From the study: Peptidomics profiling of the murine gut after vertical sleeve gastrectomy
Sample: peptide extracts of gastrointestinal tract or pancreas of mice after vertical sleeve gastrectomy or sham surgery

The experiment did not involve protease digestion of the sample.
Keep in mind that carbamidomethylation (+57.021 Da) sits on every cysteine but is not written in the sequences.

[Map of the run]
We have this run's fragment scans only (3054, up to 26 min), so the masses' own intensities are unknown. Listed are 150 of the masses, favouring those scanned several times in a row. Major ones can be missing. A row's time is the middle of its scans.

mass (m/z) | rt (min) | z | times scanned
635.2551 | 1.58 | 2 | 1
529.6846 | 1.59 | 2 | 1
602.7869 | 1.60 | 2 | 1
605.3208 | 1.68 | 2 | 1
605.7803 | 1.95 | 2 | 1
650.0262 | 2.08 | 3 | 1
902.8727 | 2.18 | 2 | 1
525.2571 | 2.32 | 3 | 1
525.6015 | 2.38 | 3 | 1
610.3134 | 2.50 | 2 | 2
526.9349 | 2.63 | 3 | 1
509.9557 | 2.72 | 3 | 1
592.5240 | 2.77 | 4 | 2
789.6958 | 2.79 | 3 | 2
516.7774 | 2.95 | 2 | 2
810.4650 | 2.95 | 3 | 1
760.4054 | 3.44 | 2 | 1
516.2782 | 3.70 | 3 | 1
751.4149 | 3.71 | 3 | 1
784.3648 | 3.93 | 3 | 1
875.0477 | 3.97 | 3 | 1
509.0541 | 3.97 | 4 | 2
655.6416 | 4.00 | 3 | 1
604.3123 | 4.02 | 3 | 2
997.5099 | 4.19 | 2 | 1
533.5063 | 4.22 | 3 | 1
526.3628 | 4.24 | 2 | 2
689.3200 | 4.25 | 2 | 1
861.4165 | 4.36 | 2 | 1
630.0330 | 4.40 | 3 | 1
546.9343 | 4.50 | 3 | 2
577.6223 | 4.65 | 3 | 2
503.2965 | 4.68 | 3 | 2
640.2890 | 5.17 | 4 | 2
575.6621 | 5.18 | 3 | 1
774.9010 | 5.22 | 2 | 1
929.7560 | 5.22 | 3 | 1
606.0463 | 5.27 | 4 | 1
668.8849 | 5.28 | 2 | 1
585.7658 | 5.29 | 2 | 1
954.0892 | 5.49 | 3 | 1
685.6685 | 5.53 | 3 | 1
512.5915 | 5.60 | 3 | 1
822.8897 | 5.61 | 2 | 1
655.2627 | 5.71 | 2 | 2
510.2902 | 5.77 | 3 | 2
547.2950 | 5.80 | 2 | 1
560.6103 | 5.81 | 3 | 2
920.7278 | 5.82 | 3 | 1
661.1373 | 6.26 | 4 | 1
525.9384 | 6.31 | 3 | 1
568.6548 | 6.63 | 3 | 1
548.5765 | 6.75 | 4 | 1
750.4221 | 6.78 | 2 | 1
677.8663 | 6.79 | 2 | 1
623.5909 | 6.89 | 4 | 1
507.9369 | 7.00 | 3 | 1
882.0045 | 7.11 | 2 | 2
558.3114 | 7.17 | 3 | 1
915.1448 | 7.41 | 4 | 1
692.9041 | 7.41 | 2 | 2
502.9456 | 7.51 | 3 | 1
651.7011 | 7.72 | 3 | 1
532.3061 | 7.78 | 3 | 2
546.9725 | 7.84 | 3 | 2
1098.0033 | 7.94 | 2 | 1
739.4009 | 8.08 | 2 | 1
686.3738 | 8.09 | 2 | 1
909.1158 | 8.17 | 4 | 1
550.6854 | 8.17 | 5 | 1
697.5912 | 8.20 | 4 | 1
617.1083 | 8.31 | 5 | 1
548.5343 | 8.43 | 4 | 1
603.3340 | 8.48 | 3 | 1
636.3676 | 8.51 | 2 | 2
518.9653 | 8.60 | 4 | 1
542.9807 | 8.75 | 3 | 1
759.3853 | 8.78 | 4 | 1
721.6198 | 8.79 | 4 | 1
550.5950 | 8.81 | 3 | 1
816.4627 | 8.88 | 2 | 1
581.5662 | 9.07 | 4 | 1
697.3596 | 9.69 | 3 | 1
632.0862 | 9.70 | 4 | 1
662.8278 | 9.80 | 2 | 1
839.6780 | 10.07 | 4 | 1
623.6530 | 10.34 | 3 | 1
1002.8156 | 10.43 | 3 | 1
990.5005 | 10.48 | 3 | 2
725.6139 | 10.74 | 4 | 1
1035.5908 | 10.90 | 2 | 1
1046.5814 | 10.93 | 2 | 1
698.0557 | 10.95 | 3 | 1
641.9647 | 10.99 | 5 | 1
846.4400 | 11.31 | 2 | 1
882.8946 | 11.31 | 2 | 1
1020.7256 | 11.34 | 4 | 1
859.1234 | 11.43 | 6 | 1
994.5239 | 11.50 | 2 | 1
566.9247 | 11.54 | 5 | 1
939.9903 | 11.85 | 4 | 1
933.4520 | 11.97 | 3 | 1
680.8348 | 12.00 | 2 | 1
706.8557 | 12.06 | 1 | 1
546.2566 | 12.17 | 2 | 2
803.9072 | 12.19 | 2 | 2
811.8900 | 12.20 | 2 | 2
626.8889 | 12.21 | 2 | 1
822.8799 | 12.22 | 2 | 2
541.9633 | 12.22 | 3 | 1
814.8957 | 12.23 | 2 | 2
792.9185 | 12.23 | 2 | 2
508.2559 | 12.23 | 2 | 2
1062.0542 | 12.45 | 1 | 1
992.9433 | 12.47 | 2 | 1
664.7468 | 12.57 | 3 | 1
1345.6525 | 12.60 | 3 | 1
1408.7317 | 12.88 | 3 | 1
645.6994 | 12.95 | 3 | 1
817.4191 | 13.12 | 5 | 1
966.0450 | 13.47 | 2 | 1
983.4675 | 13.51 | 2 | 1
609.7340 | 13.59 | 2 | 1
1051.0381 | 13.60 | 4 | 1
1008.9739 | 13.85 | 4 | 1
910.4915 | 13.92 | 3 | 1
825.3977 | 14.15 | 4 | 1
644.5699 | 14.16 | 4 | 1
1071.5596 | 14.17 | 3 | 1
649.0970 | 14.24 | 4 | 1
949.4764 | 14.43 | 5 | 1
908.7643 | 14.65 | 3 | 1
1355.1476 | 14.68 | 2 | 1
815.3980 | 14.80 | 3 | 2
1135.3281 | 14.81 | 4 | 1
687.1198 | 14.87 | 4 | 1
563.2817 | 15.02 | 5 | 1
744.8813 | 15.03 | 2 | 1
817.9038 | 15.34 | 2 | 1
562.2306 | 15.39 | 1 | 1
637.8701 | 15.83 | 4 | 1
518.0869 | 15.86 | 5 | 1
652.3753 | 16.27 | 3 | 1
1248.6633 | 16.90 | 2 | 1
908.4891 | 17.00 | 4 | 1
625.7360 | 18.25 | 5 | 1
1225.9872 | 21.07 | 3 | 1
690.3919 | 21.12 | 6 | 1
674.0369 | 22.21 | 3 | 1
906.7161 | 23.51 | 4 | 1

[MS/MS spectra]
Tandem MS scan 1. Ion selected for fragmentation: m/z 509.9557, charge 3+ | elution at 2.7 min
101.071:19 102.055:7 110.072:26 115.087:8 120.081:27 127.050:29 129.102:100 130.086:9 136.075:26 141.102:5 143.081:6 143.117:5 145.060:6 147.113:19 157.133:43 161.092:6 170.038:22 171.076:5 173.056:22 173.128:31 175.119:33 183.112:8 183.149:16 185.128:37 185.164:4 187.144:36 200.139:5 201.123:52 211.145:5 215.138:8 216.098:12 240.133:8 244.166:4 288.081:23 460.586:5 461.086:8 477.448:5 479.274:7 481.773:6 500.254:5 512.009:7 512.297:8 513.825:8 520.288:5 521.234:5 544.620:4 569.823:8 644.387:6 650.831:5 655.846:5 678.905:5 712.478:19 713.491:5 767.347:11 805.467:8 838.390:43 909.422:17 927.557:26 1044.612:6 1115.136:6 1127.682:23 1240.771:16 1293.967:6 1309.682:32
Fragment annotation: 147.113 [y1+ +K], 712.478 [y6+], 927.557 [y8+ +TN], 513.825 [y9++ +V], 1127.682 [y10+ +T], 1240.771 [y11+ +L], 173.056 [b2+ +GD], 288.081 [b3+ +D], 655.846 [b12++], 129.102 [y1-H2O+], 130.086 [y1-NH3+], 200.139 [y2-H2O+], 201.123 [y2-NH3+], 145.060 [a2+]
Peptide: GDDLTVTNPKRIAK
ID confidence: confident, 99%

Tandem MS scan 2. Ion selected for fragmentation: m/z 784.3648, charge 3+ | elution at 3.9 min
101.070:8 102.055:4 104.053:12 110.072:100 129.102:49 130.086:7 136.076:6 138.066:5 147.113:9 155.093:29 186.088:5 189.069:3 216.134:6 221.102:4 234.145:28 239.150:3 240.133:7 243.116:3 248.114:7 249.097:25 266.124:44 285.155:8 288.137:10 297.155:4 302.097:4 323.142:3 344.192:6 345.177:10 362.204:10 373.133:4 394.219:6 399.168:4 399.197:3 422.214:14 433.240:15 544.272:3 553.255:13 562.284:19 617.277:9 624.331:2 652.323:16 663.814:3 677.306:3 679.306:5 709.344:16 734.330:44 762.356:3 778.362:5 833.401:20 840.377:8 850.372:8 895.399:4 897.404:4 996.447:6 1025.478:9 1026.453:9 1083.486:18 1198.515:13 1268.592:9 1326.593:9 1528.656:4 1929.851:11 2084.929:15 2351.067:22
Fragment annotation: 147.113 [y1+ +K], 234.145 [y2+ +S], 362.204 [y3+ +Q], 433.240 [y4+ +A], 562.284 [y5+ +E], 677.306 [y6+ +D], 734.330 [y7+ +G], 833.401 [y8+ +V], 996.447 [y9+ +Y], 1083.486 [y10+ +S], 1198.515 [y11+ +D], 1326.593 [y12+ +K], 663.814 [y12++], 850.372 [y16++], 1929.851 [y18+ +MV], 266.124 [b2+ +HQ], 323.142 [b3+ +G], 422.214 [b4+ +V], 553.255 [b5+ +M], 652.323 [b6+ +V], 709.344 [b7+ +G], 840.377 [b8+ +M], 897.404 [b9+ +G], 1025.478 [b10+ +Q], 1268.592 [b12+ +KD], 895.399 [b17++], 129.102 [y1-H2O+], 130.086 [y1-NH3+], 216.134 [y2-H2O+], 344.192 [y3-H2O+], 345.177 [y3-NH3+], 544.272 [y5-H2O+], 248.114 [b2-H2O+], 249.097 [b2-NH3+], 394.219 [a4+], 624.331 [a6+], 778.362 [parent-H2O+++], 2351.067 [parent+], 186.088 [internal QG], 189.069 [internal GM], 285.155 [internal QGV], 288.137 [internal GVM], 302.097 [internal GDE], 373.133 [internal GDEA], 101.070 [Q immonium], 102.055 [E immonium], 104.053 [M immonium], 110.072 [H immonium], 136.076 [Y immonium]
Peptide: HQGVMVGMGQKDSYVGDEAQSK
ID confidence: confident, 99%

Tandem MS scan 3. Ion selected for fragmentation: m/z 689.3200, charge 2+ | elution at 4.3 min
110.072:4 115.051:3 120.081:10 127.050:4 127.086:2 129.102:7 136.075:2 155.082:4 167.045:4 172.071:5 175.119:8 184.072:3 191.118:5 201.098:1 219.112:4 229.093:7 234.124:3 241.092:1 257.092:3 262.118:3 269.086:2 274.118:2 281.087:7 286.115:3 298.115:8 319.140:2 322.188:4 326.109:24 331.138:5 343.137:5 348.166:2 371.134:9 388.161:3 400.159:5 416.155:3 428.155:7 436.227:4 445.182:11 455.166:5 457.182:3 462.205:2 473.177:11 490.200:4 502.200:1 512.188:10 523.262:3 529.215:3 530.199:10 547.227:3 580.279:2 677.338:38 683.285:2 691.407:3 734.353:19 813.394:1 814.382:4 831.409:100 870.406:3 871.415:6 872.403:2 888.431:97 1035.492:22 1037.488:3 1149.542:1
Fragment annotation: 175.119 [y1+ +R], 322.188 [y2+ +F], 436.227 [y3+ +N], 523.262 [y4+ +S], 580.279 [y5+ +G], 677.338 [y6+ +P], 734.353 [y7+ +G], 831.409 [y8+ +P], 888.431 [y9+ +G], 1035.492 [y10+ +F], 1149.542 [y11+ +N], 115.051 [b2+ +GG], 172.071 [b3+ +G], 229.093 [b4+ +G], 343.137 [b5+ +N], 490.200 [b6+ +F], 547.227 [b7+ +G], 813.394 [y8-H2O+], 814.382 [y8-NH3+], 870.406 [y9-H2O+], 871.415 [y9-NH3+], 326.109 [b5-NH3+], 473.177 [b6-NH3+], 529.215 [b7-H2O+], 530.199 [b7-NH3+], 683.285 [b9-H2O+], 201.098 [a4+], 462.205 [a6+], 127.086 [internal GP-CO], 155.082 [internal GP], 234.124 [internal NF-CO], 262.118 [internal NF], 286.115 [internal GGGN], 319.140 [internal GNF], 120.081 [F immonium]
Peptide: GGGGNFGPGPGSNFR
ID confidence: confident, 99%

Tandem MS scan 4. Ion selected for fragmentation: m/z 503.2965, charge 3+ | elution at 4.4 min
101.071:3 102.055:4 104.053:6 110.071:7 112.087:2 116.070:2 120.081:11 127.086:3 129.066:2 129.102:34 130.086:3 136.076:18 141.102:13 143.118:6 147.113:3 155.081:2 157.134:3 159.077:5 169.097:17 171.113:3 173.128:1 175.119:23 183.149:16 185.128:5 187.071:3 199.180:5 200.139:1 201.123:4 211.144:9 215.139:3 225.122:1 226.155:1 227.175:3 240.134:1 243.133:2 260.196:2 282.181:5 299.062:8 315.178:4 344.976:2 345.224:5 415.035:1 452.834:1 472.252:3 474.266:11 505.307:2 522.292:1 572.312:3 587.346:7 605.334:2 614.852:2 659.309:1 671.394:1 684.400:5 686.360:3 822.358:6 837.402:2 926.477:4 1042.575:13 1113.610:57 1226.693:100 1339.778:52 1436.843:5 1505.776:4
Fragment annotation: 175.119 [y1+ +R], 572.312 [y5+], 686.360 [y6+ +N], 472.252 [y8++ +TR], 1042.575 [y9+ +V], 1113.610 [y10+ +A], 1226.693 [y11+ +I], 1339.778 [y12+ +I], 1436.843 [y13+ +P], 169.097 [b2+ +AP], 282.181 [b3+ +I], 926.477 [y8-NH3+], 605.334 [y11-NH3++], 141.102 [a2+], 143.118 [internal AV-CO], 157.134 [internal IA-CO], 171.113 [internal AV], 173.128 [internal VT-CO], 183.149 [internal PI-CO], 185.128 [internal IA], 199.180 [internal II-CO], 201.123 [internal VT], 211.144 [internal PI], 227.175 [internal II], 101.071 [Q immonium], 112.087 [R-NH3 immonium]
Peptide: APIIAVTRNPQTAR
ID confidence: confident, 99%

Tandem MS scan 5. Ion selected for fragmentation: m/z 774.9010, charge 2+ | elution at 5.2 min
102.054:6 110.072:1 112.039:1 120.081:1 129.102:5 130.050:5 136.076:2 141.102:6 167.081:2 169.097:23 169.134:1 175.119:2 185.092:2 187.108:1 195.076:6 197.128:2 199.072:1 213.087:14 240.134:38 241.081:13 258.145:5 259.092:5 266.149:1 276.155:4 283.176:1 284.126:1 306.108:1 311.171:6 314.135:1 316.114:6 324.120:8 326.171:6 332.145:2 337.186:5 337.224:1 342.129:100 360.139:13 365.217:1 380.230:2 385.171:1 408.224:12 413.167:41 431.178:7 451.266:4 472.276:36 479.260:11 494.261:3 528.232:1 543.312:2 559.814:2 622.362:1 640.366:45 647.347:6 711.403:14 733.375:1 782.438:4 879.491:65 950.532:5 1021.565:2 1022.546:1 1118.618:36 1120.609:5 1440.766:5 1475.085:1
Fragment annotation: 276.155 [y2+ +EK], 472.276 [y4+ +PV], 543.312 [y5+ +A], 640.366 [y6+ +P], 711.403 [y7+ +A], 782.438 [y8+ +A], 879.491 [y9+ +P], 950.532 [y10+ +A], 1021.565 [y11+ +A], 1118.618 [y12+ +P], 559.814 [y12++], 130.050 [b1+ +[Acetyl]-S], 259.092 [b2+ +E], 360.139 [b3+ +T], 431.178 [b4+ +A], 528.232 [b5+ +P], 129.102 [y1-H2O+], 258.145 [y2-H2O+], 241.081 [b2-H2O+], 342.129 [b3-H2O+], 413.167 [b4-H2O+], 102.054 [a1+], 332.145 [a3+], 141.102 [internal AP-CO], 169.097 [internal AP], 169.134 [internal PV-CO], 197.128 [internal PV], 240.134 [internal APA], 266.149 [internal PAP], 311.171 [internal APAA], 326.171 [internal PVE], 337.186 [internal PAAP], 365.217 [internal PAPV], 408.224 [internal PAAPA], 479.260 [internal PAAPAA], 494.261 [internal PAPVE]
Peptide: [Acetyl]-SETAPAAPAAPAPVEK
ID confidence: confident, 99%

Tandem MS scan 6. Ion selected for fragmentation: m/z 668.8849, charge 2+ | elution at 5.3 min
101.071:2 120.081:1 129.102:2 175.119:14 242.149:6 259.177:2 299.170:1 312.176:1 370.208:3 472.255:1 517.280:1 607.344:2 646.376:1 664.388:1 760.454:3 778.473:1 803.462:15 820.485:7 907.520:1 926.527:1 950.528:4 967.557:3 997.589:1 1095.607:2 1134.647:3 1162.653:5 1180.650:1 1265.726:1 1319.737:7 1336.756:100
Fragment annotation: 175.119 [y1+ +R], 312.176 [y2+ +H], 820.485 [y7+], 967.557 [y8+ +F], 1095.607 [y9+ +Q], 1265.726 [y11+ +GL], 242.149 [b3+ +AGL], 370.208 [b4+ +Q], 517.280 [b5+ +F], 926.527 [b9+], 1162.653 [b11+ +VH], 607.344 [y5-NH3+], 803.462 [y7-NH3+], 950.528 [y8-NH3+], 101.071 [a2+], 1134.647 [a11+], 1336.756 [parent+], 299.170 [internal GLQ], 472.255 [internal QFPV], 646.376 [internal PVGRVH], 120.081 [F immonium]
Peptide: AGLQFPVGRVHR
ID confidence: confident, 99%

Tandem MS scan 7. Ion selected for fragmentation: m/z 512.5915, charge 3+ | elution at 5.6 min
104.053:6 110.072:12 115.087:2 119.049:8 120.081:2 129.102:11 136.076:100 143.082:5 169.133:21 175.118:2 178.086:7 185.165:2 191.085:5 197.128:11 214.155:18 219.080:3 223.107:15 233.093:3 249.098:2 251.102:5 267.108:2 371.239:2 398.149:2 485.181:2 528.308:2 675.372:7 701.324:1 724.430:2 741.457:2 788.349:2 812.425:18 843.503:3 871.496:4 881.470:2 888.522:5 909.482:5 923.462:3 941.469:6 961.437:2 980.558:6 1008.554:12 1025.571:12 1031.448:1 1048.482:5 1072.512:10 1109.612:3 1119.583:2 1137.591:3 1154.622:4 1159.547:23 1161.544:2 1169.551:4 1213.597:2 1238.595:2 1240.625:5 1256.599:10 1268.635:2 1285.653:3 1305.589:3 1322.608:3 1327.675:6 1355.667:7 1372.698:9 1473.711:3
Fragment annotation: 214.155 [y2+ +PV-[Amidated]], 741.457 [y6+], 888.522 [y7+ +F], 1025.571 [y8+ +H], 1154.622 [y9+ +E], 1285.653 [y10+ +M], 1372.698 [y11+ +S], 251.102 [b2+ +YS], 1322.608 [b10+], 724.430 [y6-NH3+], 871.496 [y7-NH3+], 1008.554 [y8-NH3+], 1137.591 [y9-NH3+], 1268.635 [y10-NH3+], 1355.667 [y11-NH3+], 233.093 [b2-H2O+], 1305.589 [b10-NH3+], 701.324 [b11-H2O++], 223.107 [a2+], 191.085 [internal SM-CO], 219.080 [internal SM], 249.098 [internal EH-H2O], 267.108 [internal EH], 398.149 [internal MEH], 485.181 [internal SMEH], 104.053 [M immonium], 110.072 [H immonium], 120.081 [F immonium], 136.076 [Y immonium]
Peptide: YSMEHFRWGKPV-[Amidated]
ID confidence: confident, 99%

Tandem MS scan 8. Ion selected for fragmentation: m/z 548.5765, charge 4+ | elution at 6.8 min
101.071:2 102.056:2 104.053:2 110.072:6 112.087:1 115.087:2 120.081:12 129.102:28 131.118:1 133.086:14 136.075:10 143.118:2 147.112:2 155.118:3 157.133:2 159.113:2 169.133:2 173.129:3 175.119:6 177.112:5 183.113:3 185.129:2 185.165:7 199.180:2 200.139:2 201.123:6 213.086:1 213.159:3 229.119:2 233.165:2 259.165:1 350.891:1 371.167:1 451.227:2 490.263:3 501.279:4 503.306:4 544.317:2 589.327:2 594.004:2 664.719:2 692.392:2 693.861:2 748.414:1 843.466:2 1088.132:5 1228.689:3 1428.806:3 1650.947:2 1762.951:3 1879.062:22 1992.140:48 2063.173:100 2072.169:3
Fragment annotation: 175.119 [y1+ +R], 1650.947 [y15+], 594.004 [y16+++ +E], 1879.062 [y17+ +V], 1992.140 [y18+ +I], 664.719 [y18+++], 2063.173 [y19+ +A], 200.139 [b2+ +KA], 1762.951 [y16-NH3+], 183.113 [b2-NH3+], 544.317 [parent-NH3++++], 157.133 [internal AI-CO], 173.129 [internal VT-CO], 185.129 [internal AI], 185.165 [internal IV-CO], 201.123 [internal VT], 213.159 [internal IV], 229.119 [internal VE], 101.071 [Q immonium], 102.056 [E immonium], 112.087 [R-NH3 immonium]
Peptide: KAIVERAAQLAIRVTNPNAR
ID confidence: probable, 90%

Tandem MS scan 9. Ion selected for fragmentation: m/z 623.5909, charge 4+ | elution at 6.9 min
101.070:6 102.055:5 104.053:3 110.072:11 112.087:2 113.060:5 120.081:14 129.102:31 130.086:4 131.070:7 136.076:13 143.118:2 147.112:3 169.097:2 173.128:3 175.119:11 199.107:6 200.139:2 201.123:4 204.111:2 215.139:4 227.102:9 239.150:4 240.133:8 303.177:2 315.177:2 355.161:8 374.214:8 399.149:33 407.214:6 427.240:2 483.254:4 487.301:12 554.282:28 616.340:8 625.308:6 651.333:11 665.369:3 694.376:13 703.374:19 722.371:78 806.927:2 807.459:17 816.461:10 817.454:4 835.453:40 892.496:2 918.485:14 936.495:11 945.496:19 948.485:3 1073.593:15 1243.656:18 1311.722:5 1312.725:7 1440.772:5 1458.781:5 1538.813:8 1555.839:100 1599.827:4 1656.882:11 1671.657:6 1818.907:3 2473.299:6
Fragment annotation: 175.119 [y1+ +R], 303.177 [y2+ +Q], 374.214 [y3+ +A], 487.301 [y4+ +I], 616.340 [y5+ +E], 703.374 [y6+ +S], 816.461 [y7+ +L], 945.496 [y8+ +E], 1073.593 [y9+ +K], 665.369 [y11++ +QK], 1458.781 [y12+ +E], 1555.839 [y13+ +P], 1656.882 [y14+ +T], 407.214 [b3+ +[Acetyl]-AHR], 204.111 [b3++], 554.282 [b4+ +F], 651.333 [b5+ +P], 722.371 [b6+ +A], 835.453 [b7+ +L], 936.495 [b8+ +T], 1311.722 [y11-H2O+], 1312.725 [y11-NH3+], 1440.772 [y12-H2O+], 1538.813 [y13-NH3+], 817.454 [b7-H2O+], 918.485 [b8-H2O+], 694.376 [a6+], 807.459 [a7+], 169.097 [internal PA], 173.128 [internal LS-CO], 199.107 [internal TP], 201.123 [internal LS], 215.139 [internal LT], 227.102 [internal PE], 355.161 [internal PEQ], 483.254 [internal PEQK], 101.070 [Q immonium], 102.055 [E immonium], 110.072 [H immonium], 112.087 [R-NH3 immonium], 120.081 [F immonium]
Peptide: [Acetyl]-AHRFPALTPEQKKELSEIAQR
ID confidence: confident, 99%

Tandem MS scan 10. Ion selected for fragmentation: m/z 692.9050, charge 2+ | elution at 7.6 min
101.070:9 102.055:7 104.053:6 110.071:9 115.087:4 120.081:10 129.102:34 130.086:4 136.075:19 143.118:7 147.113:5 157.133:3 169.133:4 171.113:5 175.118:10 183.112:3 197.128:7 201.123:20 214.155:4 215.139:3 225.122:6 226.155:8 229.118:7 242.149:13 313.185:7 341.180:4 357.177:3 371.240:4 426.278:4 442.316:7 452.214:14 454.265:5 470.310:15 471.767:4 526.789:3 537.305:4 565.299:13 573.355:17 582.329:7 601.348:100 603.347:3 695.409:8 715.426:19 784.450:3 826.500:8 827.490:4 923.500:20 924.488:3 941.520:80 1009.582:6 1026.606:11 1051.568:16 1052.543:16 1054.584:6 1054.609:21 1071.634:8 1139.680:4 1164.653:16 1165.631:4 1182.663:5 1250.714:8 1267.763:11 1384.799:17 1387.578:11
Fragment annotation: 784.450 [y7+], 470.310 [b4+], 601.348 [b5+ +M], 826.500 [b7+ +PK], 941.520 [b8+ +D], 1054.609 [b9+ +I], 1182.663 [b10+ +Q], 313.185 [y3-H2O+], 923.500 [b8-H2O+], 924.488 [b8-NH3+], 1164.653 [b10-H2O+], 1165.631 [b10-NH3+], 442.316 [a4+], 573.355 [a5+], 1026.606 [a9+], 1384.799 [parent+], 341.180 [internal PKD], 357.177 [internal DIQ], 454.265 [internal PKDI], 695.409 [internal PKDIQL], 101.070 [Q immonium], 104.053 [M immonium]
Peptide: RVTIMPKDIQLA
ID confidence: confident, 99%

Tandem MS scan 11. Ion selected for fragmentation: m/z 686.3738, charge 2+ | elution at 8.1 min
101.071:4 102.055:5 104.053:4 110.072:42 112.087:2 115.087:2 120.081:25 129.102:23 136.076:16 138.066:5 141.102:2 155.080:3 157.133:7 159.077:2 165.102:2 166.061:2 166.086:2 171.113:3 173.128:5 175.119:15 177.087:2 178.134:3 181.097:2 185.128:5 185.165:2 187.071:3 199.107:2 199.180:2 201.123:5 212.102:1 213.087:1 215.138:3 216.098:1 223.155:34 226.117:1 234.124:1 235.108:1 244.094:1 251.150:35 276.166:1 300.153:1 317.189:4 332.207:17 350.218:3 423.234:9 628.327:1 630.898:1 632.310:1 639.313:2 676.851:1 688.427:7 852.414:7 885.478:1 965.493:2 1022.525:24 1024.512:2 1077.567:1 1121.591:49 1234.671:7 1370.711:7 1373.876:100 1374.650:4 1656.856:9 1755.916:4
Fragment annotation: 175.119 [y1+ +R], 276.166 [y2+ +T], 423.234 [y3+ +F], 639.313 [y5+ +TD], 852.414 [y7+ +NV], 965.493 [y8+ +I], 1022.525 [y9+ +G], 1121.591 [y10+ +V], 1234.671 [y11+ +L], 251.150 [b2+ +HL], 350.218 [b3+ +V], 332.207 [b3-H2O+], 223.155 [a2+], 171.113 [internal GI], 173.128 [internal VT-CO], 201.123 [internal VT], 110.072 [H immonium], 112.087 [R-NH3 immonium], 120.081 [F immonium]
Peptide: HLVGINVTDFTR
ID confidence: confident, 99%

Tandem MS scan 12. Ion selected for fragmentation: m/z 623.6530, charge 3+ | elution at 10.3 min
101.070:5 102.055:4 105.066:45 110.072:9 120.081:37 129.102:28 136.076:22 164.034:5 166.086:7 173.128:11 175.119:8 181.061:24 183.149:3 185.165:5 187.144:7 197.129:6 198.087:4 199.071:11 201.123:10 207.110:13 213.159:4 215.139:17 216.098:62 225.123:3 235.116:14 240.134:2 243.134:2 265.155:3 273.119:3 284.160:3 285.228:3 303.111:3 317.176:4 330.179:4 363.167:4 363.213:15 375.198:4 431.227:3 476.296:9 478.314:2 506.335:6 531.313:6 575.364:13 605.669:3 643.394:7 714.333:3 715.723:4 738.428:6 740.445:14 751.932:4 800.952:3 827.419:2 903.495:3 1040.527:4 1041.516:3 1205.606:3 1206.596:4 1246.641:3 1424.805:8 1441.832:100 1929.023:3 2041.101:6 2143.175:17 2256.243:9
Fragment annotation: 166.086 [y1+ +F], 265.155 [y2+ +V], 506.335 [y4+ +KL], 643.394 [y5+ +H], 740.445 [y6+ +P], 903.495 [y7+ +Y], 1205.606 [y10+ +NGM], 827.419 [y14++], 216.098 [b2+ +SQ], 363.167 [b3+ +F], 198.087 [b2-H2O+], 199.071 [b2-NH3+], 273.119 [internal TNG], 303.111 [internal NGM], 363.213 [internal PHK], 476.296 [internal PHKL], 478.314 [internal HKLV], 575.364 [internal PHKLV], 101.070 [Q immonium], 110.072 [H immonium], 120.081 [F immonium], 136.076 [Y immonium]
Peptide: SQFSLTNGMYPHKLVF
ID confidence: confident, 99%

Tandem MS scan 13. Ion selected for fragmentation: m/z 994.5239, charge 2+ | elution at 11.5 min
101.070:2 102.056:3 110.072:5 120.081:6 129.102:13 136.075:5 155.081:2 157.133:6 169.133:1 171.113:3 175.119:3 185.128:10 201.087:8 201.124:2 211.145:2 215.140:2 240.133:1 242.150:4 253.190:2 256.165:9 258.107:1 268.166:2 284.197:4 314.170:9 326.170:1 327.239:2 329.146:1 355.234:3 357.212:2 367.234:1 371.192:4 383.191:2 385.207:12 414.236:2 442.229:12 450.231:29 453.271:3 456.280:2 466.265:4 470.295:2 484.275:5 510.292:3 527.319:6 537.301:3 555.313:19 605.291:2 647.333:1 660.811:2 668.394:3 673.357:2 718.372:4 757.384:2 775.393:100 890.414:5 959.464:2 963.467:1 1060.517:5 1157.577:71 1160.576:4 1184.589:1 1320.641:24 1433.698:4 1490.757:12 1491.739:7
Fragment annotation: 175.119 [y1+ +R], 450.231 [y4+ +STS], 775.393 [y7+ +PLD], 890.414 [y8+ +D], 1060.517 [y10+ +AV], 1157.577 [y11+ +P], 1320.641 [y12+ +Y], 1490.757 [y14+ +GI], 185.128 [b2+ +AI], 256.165 [b3+ +A], 385.207 [b4+ +E], 555.313 [b6+ +LG], 668.394 [b7+ +I], 757.384 [y7-H2O+], 537.301 [b6-H2O+], 157.133 [a2+], 357.212 [a4+], 527.319 [a6+], 171.113 [internal LG], 201.087 [internal AE], 211.145 [internal PL], 268.166 [internal PAV], 284.197 [internal LGI], 314.170 [internal IAE], 326.170 [internal DPL], 371.192 [internal AELG], 383.191 [internal PAVD], 102.056 [E immonium], 136.075 [Y immonium]
Peptide: AIAELGIYPAVDPLDSTSR
ID confidence: confident, 99%

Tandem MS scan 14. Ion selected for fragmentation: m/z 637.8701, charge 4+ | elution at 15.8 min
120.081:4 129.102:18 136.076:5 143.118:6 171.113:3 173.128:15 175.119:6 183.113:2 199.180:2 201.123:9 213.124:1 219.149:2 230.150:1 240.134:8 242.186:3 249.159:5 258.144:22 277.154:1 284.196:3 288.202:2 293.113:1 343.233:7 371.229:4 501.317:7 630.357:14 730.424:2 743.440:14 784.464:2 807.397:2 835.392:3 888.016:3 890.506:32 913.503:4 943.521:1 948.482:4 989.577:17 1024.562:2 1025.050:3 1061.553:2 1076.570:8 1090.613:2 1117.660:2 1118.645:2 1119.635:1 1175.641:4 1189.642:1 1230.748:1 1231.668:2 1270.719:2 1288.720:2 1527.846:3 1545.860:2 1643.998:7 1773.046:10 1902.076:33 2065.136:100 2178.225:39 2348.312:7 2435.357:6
Fragment annotation: 175.119 [y1+ +R], 288.202 [y2+ +I], 501.317 [y4+ +NV], 630.357 [y5+ +E], 743.440 [y6+ +L], 890.506 [y7+ +F], 989.577 [y8+ +V], 1117.660 [y9+ +K], 1230.748 [y10+ +L], 1643.998 [y14+], 1773.046 [y15+ +E], 1902.076 [y16+ +E], 2065.136 [y17+ +Y], 2178.225 [y18+ +I], 2348.312 [y20+ +GL], 2435.357 [y21+ +S], 201.123 [b2+ +IS], 258.144 [b3+ +G], 371.229 [b4+ +L], 1024.562 [b18++], 183.113 [b2-H2O+], 240.134 [b3-H2O+], 173.128 [a2+], 230.150 [a3+], 343.233 [a4+], 143.118 [internal GL-CO], 171.113 [internal GL], 242.186 [internal LK], 249.159 [internal IY-CO], 277.154 [internal IY], 284.196 [internal GLI], 293.113 [internal YE], 120.081 [F immonium], 136.076 [Y immonium]
Peptide: ISGLIYEETRGVLKVFLENVIR
ID confidence: confident, 99%

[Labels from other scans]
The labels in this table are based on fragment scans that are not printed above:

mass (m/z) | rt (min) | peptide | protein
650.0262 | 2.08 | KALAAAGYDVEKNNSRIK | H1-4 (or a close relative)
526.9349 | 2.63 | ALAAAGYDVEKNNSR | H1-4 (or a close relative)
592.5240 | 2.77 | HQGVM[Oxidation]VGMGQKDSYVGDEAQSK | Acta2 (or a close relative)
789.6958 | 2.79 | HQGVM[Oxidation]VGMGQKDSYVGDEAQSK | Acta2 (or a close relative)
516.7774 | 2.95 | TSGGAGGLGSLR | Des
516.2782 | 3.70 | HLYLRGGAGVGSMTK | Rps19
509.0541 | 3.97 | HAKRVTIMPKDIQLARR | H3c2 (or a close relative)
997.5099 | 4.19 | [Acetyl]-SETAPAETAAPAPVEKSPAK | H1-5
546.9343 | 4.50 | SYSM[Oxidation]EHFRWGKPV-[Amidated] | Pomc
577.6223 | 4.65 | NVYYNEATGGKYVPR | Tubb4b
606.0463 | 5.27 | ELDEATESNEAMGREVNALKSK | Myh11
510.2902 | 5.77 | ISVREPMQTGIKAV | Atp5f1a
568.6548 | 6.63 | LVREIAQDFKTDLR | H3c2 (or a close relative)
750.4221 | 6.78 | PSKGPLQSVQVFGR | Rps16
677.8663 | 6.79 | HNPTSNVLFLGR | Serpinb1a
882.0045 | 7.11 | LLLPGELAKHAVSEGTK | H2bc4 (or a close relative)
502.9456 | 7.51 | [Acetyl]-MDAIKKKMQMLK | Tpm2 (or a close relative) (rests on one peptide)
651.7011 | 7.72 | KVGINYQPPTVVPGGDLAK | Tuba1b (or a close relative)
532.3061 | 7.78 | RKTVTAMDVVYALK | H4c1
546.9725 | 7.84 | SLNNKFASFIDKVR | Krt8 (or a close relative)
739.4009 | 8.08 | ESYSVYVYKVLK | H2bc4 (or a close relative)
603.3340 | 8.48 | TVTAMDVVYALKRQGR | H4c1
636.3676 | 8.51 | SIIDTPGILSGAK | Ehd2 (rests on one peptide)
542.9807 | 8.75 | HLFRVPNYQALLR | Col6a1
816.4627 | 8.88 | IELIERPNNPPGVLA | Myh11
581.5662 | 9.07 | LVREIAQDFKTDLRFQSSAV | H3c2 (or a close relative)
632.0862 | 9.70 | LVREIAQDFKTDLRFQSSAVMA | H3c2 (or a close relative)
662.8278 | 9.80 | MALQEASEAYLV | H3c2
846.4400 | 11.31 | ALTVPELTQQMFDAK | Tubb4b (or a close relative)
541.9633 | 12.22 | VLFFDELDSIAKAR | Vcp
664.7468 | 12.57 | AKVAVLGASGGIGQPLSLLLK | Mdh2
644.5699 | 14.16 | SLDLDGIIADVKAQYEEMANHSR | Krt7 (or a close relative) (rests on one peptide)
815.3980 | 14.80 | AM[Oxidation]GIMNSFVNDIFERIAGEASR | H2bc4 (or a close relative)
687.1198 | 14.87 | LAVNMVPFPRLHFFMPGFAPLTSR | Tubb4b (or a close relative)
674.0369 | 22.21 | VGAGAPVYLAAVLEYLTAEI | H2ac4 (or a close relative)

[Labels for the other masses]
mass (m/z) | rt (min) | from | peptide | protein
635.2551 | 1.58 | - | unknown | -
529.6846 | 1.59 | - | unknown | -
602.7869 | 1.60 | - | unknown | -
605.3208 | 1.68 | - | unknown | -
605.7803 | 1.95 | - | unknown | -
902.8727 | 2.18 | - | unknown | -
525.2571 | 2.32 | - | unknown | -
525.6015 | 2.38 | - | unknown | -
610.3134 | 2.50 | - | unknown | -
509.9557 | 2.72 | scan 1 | GDDLTVTNPKRIAK | Eno1
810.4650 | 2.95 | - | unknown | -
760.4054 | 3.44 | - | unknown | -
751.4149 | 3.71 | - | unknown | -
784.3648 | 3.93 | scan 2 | HQGVMVGMGQKDSYVGDEAQSK | Acta2 (or a close relative)
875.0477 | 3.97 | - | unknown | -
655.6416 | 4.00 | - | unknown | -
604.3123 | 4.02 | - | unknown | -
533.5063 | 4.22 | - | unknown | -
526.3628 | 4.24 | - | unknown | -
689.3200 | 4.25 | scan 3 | GGGGNFGPGPGSNFR | Hnrnpa2b1
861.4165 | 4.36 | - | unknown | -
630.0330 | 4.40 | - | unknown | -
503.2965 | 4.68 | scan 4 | APIIAVTRNPQTAR | Pkm
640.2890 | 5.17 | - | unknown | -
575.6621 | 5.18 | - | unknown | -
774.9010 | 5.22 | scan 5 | [Acetyl]-SETAPAAPAAPAPVEK | H1-3
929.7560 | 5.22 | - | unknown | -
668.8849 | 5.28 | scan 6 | AGLQFPVGRVHR | H2ac4 (or a close relative)
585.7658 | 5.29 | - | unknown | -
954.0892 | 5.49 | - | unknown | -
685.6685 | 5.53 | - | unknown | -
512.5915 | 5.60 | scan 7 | YSMEHFRWGKPV-[Amidated] | Pomc
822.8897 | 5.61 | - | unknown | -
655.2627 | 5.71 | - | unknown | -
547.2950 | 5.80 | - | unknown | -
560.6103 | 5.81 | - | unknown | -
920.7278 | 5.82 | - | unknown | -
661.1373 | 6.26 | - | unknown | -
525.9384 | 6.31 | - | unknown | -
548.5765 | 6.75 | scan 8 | KAIVERAAQLAIRVTNPNAR | Rpl32
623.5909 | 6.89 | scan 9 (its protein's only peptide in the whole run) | [Acetyl]-AHRFPALTPEQKKELSEIAQR | Aldob (rests on one peptide)
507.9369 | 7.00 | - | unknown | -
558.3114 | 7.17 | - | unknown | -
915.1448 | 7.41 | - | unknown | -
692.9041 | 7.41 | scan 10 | RVTIMPKDIQLA | H3c2 (or a close relative)
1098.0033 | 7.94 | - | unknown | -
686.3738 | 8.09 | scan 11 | HLVGINVTDFTR | Myh11
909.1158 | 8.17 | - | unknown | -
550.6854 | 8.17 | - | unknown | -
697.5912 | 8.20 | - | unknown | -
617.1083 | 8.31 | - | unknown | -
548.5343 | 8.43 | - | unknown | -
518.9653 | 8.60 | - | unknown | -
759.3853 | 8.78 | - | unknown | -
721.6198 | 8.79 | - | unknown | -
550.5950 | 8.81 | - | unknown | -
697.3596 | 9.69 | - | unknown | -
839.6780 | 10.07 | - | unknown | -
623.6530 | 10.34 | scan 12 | SQFSLTNGMYPHKLVF | Rpl6
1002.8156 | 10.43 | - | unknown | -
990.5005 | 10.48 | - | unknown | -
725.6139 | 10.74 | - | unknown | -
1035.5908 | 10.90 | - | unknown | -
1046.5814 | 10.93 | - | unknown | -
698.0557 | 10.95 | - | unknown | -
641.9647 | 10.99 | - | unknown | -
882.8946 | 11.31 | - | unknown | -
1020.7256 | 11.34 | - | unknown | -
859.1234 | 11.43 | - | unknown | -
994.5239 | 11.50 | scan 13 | AIAELGIYPAVDPLDSTSR | Atp5f1b
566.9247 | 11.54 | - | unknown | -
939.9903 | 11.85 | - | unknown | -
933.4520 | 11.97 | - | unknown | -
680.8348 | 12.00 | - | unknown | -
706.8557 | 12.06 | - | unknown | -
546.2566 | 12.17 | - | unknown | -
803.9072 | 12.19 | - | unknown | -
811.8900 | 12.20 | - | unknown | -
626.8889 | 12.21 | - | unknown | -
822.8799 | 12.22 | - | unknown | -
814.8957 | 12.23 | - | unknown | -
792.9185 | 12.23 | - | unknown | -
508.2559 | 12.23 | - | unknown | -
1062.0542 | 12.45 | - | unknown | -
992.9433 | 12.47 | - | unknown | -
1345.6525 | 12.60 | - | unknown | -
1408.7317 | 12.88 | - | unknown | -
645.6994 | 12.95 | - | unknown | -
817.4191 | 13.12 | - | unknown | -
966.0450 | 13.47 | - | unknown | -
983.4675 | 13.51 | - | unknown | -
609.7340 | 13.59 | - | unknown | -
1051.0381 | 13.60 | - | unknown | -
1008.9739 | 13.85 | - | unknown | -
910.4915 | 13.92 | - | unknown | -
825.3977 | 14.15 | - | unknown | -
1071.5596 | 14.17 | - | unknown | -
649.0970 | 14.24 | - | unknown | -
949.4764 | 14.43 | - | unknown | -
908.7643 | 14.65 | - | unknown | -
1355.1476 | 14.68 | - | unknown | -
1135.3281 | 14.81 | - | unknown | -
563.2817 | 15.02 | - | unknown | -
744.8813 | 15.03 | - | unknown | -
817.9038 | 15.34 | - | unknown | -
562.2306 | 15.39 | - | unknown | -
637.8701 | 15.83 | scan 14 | ISGLIYEETRGVLKVFLENVIR | H4c1
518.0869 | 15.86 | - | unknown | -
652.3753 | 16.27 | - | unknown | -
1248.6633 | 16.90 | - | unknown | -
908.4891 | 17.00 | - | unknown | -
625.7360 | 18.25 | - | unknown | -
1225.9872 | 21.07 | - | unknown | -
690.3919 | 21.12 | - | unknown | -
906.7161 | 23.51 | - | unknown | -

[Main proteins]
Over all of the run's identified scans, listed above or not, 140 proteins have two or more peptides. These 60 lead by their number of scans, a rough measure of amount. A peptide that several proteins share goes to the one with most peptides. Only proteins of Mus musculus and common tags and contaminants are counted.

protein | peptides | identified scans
Actin, aortic smooth muscle (Acta2, P62737) (or a close relative) | 72 | 100
Histone H2B type 1-C/E/G (H2bc4, Q6ZWY9) (or a close relative) | 47 | 70
Histone H4 (H4c1, P62806) | 48 | 63
Histone H3.2 (H3c2, P84228) | 36 | 51
Myosin-11 (Myh11, O08638) | 44 | 48
Histone H2A type 1-B (H2ac4, C0HKE1) (or a close relative) | 36 | 48
Histone H1.4 (H1-4, P43274) | 26 | 29
Keratin, type II cytoskeletal 8 (Krt8, P11679) | 24 | 28
Desmin (Des, P31001) | 22 | 24
Tubulin beta-4B chain (Tubb4b, P68372) | 22 | 22
Elongation factor 1-alpha 1 (Eef1a1, P10126) | 19 | 20
Keratin, type I cytoskeletal 19 (Krt19, P19001) | 18 | 18
Pro-opiomelanocortin (Pomc, P01193) | 10 | 17
Tubulin alpha-1B chain (Tuba1b, P05213) (or a close relative) | 15 | 16
Calponin-1 (Cnn1, Q08091) | 12 | 16
Transgelin (Tagln, P37804) | 12 | 14
Histone H2A type 2-A (Hist2h2aa1, Q6GSS7) (or a close relative) | 11 | 13
Histone H1.3 (H1-3, P43277) | 10 | 13
Actin, cytoplasmic 1 (Actb, P60710) (or a close relative) | 9 | 13
Glyceraldehyde-3-phosphate dehydrogenase (Gapdh, P16858) | 11 | 12
ATP synthase F(1) complex catalytic subunit beta, mitochondrial (Atp5f1b, P56480) | 9 | 11
Caldesmon 1 (Cald1, E9QA15) | 9 | 10
Histone H1.5 (H1-5, P43276) | 8 | 9
Galectin-2 (Lgals2, Q9CQW5) | 7 | 8
Destrin (Dstn, Q9R0P5) | 7 | 7
ATP synthase F(1) complex subunit alpha, mitochondrial (Atp5f1a, Q03265) | 7 | 7
ADP/ATP translocase 2 (Slc25a5, P51881) | 6 | 7
Filamin-A (Flna, Q8BTM8) | 6 | 7
Histone H2B type 1-F/J/L (H2bc7, P10853) (or a close relative) | 5 | 7
Small ribosomal subunit protein uS10 (Rps20, P60867) | 5 | 7
Alpha-defensin 22 (Defa22, Q8C1N8) (or a close relative) | 5 | 7
Elongation factor 2 (Eef2, P58252) | 6 | 6
Large ribosomal subunit protein eL8 (Rpl7a, P12970) | 6 | 6
Large ribosomal subunit protein uL6 (Rpl9, P51410) | 6 | 6
Anterior gradient protein 2 homolog (Agr2, O88312) | 5 | 6
Small ribosomal subunit protein eS19 (Rps19, Q9CZX8) | 5 | 6
Vimentin (Vim, P20152) | 5 | 6
Gastrotropin (Fabp6, P51162) | 5 | 6
Small ribosomal subunit protein eS28 (Rps28, P62858) | 4 | 6
Transketolase (Tkt, P40142) | 3 | 6
Alpha-enolase (Eno1, P17182) | 5 | 5
Large ribosomal subunit protein uL5 (Rpl11, Q9CXW4) | 5 | 5
Small ribosomal subunit protein eS21 (Rps21, Q9CQR2) | 5 | 5
Large ribosomal subunit protein eL13 (Rpl13, P47963) | 5 | 5
Peptidyl-prolyl cis-trans isomerase A (Ppia, P17742) | 5 | 5
Large ribosomal subunit protein uL13 (Rpl13a, P19253) | 4 | 5
Small ribosomal subunit protein eS7 (Rps7, P62082) | 4 | 5
Small ribosomal subunit protein uS15 (Rps13, P62301) | 4 | 5
Prothymosin alpha (Ptma, P26350) | 4 | 5
Uncharacterized protein (Q8C1P0) | 4 | 5
Myosin-9 (Myh9, Q8VDD5) | 2 | 5
Pro-glucagon (Gcg, P55095) | 4 | 4
Large ribosomal subunit protein uL4 (Rpl4, Q9D8E6) | 4 | 4
Histone H1.0 (H1-0, P10922) | 4 | 4
Transitional endoplasmic reticulum ATPase (Vcp, Q01853) | 4 | 4
Heat shock protein beta-1 (Hspb1, P14602) | 4 | 4
L-lactate dehydrogenase A chain (Ldha, P06151) | 4 | 4
Pyruvate kinase PKM (Pkm, P52480) | 4 | 4
Cytochrome b-c1 complex subunit 2, mitochondrial (Uqcrc2, Q9DB77) | 4 | 4
Beta-globin (Hbbt1, A8DUK2) | 4 | 4